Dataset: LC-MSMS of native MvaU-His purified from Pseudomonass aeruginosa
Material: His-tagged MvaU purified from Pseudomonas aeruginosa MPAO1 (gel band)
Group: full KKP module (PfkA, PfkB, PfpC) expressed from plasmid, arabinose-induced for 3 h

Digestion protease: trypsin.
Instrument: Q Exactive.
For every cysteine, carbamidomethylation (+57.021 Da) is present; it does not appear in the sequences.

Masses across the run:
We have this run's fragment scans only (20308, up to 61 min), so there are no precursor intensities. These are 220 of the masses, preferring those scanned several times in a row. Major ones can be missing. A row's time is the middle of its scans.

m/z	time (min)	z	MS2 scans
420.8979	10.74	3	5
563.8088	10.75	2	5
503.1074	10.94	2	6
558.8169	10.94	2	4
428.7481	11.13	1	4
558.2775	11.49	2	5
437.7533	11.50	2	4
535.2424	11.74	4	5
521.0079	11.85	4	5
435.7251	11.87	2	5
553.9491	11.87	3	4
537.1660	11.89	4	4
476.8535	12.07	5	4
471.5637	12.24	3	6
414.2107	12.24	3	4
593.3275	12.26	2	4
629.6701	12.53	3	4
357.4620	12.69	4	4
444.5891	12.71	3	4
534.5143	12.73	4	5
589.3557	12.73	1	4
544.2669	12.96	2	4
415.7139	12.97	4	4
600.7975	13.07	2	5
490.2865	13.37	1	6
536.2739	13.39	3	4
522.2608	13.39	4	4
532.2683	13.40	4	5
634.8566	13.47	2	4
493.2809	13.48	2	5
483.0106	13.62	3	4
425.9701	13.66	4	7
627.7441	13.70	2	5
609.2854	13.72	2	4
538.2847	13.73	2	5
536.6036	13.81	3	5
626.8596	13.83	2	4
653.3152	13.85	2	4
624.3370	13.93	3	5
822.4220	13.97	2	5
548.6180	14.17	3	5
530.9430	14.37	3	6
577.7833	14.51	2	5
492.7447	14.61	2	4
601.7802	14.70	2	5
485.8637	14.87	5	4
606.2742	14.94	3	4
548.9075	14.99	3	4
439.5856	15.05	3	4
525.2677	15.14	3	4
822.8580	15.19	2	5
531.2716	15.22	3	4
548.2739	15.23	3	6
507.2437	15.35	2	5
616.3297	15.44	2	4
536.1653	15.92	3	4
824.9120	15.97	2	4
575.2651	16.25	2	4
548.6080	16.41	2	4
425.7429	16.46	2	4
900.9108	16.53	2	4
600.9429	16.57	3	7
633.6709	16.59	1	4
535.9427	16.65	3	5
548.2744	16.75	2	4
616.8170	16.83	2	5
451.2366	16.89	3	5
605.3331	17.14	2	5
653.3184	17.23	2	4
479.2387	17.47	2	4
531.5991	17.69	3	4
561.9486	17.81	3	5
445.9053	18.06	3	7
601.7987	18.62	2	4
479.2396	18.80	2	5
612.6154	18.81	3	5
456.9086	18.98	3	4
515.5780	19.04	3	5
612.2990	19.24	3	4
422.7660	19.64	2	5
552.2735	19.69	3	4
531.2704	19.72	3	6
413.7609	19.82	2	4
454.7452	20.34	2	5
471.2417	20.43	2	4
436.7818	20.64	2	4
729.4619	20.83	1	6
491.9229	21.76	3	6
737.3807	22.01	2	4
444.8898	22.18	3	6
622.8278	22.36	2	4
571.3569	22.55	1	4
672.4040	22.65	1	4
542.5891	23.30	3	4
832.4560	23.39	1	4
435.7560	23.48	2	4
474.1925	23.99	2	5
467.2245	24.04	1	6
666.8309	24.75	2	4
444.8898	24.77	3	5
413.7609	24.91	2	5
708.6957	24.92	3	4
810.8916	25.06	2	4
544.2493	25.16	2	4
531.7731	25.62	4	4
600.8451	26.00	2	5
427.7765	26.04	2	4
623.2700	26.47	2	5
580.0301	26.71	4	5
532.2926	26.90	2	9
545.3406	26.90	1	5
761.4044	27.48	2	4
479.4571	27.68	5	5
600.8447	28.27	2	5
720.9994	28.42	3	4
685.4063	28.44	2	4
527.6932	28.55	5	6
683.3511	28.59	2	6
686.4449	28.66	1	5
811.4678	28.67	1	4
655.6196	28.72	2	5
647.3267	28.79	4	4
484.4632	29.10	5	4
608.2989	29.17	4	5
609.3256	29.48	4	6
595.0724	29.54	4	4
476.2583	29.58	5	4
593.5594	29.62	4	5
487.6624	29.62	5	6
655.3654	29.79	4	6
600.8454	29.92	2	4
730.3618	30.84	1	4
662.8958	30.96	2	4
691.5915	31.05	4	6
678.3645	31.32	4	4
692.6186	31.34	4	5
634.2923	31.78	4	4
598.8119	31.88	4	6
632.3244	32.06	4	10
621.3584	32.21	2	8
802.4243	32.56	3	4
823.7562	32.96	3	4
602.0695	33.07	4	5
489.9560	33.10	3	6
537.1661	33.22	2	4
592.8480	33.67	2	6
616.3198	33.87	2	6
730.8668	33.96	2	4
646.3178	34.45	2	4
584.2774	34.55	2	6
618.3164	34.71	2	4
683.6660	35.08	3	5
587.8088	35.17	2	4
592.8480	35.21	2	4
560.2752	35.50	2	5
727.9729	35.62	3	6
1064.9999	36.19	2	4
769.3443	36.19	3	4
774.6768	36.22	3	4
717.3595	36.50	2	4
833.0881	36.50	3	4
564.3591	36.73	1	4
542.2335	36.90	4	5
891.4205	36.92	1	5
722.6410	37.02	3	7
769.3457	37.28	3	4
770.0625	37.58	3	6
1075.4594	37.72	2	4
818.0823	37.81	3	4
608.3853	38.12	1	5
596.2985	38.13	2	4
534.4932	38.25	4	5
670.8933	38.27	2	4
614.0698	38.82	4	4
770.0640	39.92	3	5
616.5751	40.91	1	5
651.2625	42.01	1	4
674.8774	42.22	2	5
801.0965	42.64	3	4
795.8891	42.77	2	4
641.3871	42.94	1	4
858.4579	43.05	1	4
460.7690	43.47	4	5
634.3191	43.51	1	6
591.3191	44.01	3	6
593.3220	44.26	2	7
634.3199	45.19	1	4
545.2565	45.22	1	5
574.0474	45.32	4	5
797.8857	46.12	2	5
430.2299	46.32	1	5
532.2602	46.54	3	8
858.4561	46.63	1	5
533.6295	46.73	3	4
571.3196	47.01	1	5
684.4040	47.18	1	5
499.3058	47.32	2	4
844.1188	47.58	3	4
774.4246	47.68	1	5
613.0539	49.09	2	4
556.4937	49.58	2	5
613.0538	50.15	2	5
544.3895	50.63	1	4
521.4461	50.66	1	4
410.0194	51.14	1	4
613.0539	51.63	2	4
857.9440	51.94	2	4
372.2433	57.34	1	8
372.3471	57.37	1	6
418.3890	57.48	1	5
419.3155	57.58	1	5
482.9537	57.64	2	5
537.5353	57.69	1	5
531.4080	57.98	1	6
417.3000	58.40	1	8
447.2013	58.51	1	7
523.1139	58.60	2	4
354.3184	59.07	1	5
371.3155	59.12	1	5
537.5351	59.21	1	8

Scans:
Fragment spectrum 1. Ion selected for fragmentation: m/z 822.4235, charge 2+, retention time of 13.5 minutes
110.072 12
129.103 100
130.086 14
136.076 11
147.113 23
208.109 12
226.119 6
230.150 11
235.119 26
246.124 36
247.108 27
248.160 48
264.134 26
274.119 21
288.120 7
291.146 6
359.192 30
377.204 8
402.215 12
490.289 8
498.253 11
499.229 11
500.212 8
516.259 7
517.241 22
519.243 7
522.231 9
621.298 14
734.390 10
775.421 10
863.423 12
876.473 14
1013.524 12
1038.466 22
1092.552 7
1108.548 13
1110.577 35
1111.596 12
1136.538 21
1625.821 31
First choice: QYKNPHTGEVIETK
P(correct): 0.99
Matched peaks: imm. H (110.072) | y1-H2O (129.103) | y1-NH3 (130.086) | imm. Y (136.076) | y1 (147.113) | y2-H2O (230.150) | internal PH (235.119) | y2 (248.160) | a2 (264.134) | b2-H2O (274.119) | internal TGE (288.120) | y3-H2O (359.192) | y3 (377.204) | b3-H2O (402.215) | y4 (490.289) | b4-H2O (516.259) | b4-NH3 (517.241) | b9-H2O²⁺ (519.243) | internal PHTGE (522.231) | internal PHTGEV (621.298) | y7 (775.421) | y8 (876.473) | y9 (1013.524) | b9-NH3 (1038.466) | y10 (1110.577)

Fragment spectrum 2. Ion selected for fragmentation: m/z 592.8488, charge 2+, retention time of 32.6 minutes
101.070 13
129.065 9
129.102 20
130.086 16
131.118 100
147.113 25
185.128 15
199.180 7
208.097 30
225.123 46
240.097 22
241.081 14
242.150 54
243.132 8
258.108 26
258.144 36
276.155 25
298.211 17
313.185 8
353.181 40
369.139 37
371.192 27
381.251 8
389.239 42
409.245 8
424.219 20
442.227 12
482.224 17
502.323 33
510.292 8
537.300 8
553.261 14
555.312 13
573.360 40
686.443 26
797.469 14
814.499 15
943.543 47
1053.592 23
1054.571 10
First choice: LQEQLALLEK
P(correct): 0.99
Matched peaks: imm. Q (101.070) | y1-H2O (129.102) | y1-NH3 (130.086) | y1 (147.113) | internal LA (185.128) | b2-NH3 (225.123) | internal QE-H2O (240.097) | b2 (242.150) | internal LE (243.132) | internal QE (258.108) | y2-H2O (258.144) | y2 (276.155) | internal LAL (298.211) | internal QLA (313.185) | b3-H2O (353.181) | b3 (371.192) | y3 (389.239) | internal EQLA (442.227) | b4-NH3 (482.224) | y4 (502.323) | y5 (573.360) | y6 (686.443) | y7-NH3 (797.469) | y7 (814.499) | y8 (943.543) | y9-H2O (1053.592) | y9-NH3 (1054.571)

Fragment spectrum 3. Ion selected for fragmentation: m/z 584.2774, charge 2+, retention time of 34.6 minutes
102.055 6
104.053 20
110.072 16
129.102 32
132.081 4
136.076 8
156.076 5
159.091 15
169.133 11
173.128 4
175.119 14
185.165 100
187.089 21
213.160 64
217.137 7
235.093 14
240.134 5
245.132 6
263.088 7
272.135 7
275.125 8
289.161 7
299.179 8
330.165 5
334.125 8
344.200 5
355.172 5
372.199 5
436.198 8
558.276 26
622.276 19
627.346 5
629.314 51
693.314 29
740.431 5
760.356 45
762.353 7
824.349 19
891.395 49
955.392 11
First choice: VLMMAWM(ox)NR
P(correct): 0.99
Matched peaks: imm. M (104.053) | imm. W (159.091) | y1 (175.119) | a2 (185.165) | b2 (213.160) | internal LM-CO (217.137) | internal MM-CO (235.093) | internal LM (245.132) | internal MM (263.088) | y2-NH3 (272.135) | y2 (289.161) | internal MMA (334.125) | b3 (344.200) | y3-CH4SO (372.199) | y3 (436.198) | y4-CH4SO (558.276) | y4 (622.276) | y5-CH4SO (629.314) | y5 (693.314) | y6-CH4SO (760.356) | y6 (824.349) | y7-CH4SO (891.395) | y7 (955.392)

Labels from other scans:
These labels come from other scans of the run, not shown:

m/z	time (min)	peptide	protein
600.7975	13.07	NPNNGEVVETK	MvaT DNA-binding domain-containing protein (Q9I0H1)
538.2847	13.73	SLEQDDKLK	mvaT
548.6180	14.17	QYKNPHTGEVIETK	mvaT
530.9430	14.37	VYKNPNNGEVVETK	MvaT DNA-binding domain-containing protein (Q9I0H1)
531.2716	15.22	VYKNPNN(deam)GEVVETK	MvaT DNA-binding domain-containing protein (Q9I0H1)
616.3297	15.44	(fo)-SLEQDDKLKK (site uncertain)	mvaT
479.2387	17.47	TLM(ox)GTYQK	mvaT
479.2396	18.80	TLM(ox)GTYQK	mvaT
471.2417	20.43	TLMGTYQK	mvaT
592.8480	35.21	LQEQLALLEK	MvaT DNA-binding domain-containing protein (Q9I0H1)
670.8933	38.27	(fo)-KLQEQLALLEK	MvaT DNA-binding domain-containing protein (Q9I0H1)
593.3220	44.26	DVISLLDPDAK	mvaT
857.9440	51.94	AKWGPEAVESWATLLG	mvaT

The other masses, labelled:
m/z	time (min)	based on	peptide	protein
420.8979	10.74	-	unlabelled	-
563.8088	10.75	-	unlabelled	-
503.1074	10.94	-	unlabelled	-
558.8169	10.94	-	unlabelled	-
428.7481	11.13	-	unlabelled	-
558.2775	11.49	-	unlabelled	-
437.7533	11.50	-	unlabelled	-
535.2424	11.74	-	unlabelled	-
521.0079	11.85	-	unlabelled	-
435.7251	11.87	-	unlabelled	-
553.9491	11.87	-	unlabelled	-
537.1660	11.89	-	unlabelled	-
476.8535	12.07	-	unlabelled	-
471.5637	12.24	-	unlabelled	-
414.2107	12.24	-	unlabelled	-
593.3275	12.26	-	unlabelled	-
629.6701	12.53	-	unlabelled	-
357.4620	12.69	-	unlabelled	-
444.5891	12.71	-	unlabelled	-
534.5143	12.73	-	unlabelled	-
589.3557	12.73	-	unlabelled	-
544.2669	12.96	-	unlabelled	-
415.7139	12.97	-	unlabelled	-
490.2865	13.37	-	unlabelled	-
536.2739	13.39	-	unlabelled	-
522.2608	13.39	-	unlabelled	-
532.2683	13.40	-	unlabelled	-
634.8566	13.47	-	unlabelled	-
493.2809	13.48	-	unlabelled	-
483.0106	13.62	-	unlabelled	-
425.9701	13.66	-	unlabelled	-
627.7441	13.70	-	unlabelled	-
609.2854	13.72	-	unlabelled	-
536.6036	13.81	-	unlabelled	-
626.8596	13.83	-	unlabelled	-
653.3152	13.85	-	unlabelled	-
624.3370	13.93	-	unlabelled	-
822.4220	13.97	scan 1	QYKNPHTGEVIETK	mvaT
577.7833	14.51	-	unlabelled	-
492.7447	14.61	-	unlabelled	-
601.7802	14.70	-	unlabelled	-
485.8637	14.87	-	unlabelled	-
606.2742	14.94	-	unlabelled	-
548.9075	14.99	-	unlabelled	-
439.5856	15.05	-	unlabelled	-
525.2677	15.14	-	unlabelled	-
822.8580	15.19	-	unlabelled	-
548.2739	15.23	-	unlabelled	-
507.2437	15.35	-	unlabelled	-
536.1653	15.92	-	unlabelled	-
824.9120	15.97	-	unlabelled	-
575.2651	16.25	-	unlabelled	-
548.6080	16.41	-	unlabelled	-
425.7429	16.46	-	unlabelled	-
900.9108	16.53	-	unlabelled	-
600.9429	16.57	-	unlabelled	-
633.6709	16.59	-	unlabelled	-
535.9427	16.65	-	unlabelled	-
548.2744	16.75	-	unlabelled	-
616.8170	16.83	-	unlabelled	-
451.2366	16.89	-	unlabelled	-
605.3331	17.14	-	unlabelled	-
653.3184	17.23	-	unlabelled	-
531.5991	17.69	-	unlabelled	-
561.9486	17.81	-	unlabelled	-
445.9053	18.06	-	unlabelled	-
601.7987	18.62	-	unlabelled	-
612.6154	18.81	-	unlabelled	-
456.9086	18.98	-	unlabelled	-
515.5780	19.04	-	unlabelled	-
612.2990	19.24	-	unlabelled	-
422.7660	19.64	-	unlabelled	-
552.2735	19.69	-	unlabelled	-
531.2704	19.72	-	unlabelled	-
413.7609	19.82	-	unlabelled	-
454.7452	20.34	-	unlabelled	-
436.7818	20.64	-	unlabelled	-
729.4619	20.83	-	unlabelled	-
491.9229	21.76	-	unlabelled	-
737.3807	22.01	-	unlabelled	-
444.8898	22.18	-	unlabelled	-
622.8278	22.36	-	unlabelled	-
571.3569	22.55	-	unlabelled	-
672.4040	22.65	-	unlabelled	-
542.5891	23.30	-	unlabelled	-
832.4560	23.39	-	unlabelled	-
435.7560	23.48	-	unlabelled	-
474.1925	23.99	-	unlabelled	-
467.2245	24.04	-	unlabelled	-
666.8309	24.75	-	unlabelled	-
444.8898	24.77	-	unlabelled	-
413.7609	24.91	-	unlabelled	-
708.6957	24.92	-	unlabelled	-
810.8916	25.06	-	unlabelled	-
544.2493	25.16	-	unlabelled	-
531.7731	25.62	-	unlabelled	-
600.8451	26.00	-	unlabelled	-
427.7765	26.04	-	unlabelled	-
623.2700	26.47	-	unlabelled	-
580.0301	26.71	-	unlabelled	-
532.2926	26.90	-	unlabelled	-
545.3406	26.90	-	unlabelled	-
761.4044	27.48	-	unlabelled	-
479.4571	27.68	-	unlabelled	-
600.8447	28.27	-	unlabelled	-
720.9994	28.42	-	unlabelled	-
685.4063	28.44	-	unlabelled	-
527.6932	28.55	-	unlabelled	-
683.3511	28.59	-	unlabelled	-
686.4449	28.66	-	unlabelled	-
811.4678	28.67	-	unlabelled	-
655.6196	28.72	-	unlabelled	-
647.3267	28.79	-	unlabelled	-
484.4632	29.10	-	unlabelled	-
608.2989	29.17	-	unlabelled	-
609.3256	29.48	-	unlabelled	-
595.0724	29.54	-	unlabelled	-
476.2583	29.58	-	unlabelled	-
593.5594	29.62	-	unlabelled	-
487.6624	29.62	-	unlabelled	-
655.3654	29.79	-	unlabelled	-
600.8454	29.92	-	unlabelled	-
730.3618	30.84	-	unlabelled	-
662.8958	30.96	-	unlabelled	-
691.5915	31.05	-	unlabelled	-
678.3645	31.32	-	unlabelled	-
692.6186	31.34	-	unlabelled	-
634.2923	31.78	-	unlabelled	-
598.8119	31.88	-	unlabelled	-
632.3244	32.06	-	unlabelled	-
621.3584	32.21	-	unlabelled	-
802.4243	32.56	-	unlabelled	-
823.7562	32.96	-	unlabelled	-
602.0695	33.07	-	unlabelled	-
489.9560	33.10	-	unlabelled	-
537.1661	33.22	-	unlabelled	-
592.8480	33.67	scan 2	LQEQLALLEK	MvaT DNA-binding domain-containing protein (Q9I0H1)
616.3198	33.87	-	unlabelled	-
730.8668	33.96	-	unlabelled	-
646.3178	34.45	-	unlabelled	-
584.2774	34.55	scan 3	VLMMAWM(ox)NR	hisI
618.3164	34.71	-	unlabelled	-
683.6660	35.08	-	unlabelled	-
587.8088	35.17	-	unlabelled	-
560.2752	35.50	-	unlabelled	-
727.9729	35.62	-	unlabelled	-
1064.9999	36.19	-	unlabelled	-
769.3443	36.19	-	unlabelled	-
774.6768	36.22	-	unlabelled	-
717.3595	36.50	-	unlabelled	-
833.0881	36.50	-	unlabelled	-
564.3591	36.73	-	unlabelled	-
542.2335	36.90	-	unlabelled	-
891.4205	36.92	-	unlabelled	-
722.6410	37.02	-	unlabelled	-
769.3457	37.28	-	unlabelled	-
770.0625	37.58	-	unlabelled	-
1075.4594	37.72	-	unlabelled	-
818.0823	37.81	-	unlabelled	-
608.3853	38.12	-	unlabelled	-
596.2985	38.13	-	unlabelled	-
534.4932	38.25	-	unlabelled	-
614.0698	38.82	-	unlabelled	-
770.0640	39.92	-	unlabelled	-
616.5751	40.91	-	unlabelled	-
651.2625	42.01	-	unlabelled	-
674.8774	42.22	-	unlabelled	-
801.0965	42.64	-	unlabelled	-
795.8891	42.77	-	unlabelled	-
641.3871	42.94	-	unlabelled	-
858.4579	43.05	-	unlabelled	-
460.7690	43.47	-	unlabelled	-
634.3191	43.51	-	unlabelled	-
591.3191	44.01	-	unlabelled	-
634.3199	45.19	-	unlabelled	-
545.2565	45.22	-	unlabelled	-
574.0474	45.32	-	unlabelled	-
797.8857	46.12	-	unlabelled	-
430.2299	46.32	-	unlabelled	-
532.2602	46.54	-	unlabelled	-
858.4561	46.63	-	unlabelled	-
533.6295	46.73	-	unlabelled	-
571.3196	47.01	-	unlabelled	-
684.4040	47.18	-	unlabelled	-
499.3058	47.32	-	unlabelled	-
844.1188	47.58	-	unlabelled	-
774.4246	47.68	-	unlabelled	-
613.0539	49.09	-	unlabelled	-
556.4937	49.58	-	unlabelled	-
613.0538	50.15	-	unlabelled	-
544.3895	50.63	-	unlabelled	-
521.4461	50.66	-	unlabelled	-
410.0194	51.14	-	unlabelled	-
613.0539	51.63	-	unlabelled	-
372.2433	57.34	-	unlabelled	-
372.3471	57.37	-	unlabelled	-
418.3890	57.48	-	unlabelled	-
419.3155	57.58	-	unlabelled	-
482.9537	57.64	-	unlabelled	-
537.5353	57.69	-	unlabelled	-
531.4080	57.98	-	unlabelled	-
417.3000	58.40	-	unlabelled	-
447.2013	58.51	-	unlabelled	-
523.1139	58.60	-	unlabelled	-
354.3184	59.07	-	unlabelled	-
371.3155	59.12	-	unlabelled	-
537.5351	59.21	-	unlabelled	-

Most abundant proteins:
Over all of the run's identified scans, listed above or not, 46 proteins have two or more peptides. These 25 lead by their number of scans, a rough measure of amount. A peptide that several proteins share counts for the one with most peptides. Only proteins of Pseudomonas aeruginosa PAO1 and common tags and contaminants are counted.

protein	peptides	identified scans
MvaT DNA-binding domain-containing protein (PA2667, Q9I0H1)	46	261
MvaT (mvaT, Q9HW86)	34	254
Keratin, type II cytoskeletal 1 (KRT1, P04264, Homo sapiens), a common contaminant	37	53
Ketol-acid reductoisomerase (NADP(+)) (ilvC, Q9HVA2)	21	51
Keratin, type I cytoskeletal 10 (KRT10, P13645, Homo sapiens), a common contaminant	30	45
Keratin, type II cytoskeletal 2 epidermal (KRT2, P35908, Homo sapiens), a common contaminant	33	44
Keratin, type I cytoskeletal 9 (KRT9, P35527, Homo sapiens), a common contaminant	22	42
Phosphoribosyl-AMP cyclohydrolase (hisI, Q9HUB7)	7	33
Alpha-S1-casein (CSN1S1, P02662, Bos taurus), a common contaminant	7	17
Small ribosomal subunit protein uS10 (rpsJ, Q9HWD4)	10	16
Beta-lactoglobulin (LGB, P02754, Bos taurus), a common contaminant	6	14
Large ribosomal subunit protein bL21 (rplU, Q9HVL6)	6	12
Trypsin (P00761, Sus scrofa), a common contaminant	3	12
Large ribosomal subunit protein bL19 (rplS, Q9HXQ2)	8	10
GbuR (gbuR, Q9I3S2)	8	9
Keratin, type II cytoskeletal 5 (KRT5, P13647, Homo sapiens), a common contaminant	8	8
Alpha-S2-casein (CSN1S2, P02663, Bos taurus), a common contaminant	7	8
Probable dna-binding stress protein (PA0962, Q9I4Z7)	6	8
DNA-directed RNA polymerase subunit alpha (rpoA, O52760)	5	8
Small ribosomal subunit protein bS6 (rpsF, Q9HUM9)	5	8
UspA domain-containing protein (PA3309, Q9HYT5)	6	7
Phosphopantetheine adenylyltransferase (coaD, Q9I6D1)	4	7
Large ribosomal subunit protein bL28 (rpmB, Q9HTN8)	3	7
Keratin, type I cytoskeletal 14 (KRT14, P02533, Homo sapiens), a common contaminant	6	6
Uncharacterized protein (PA4388, Q9HW16)	4	6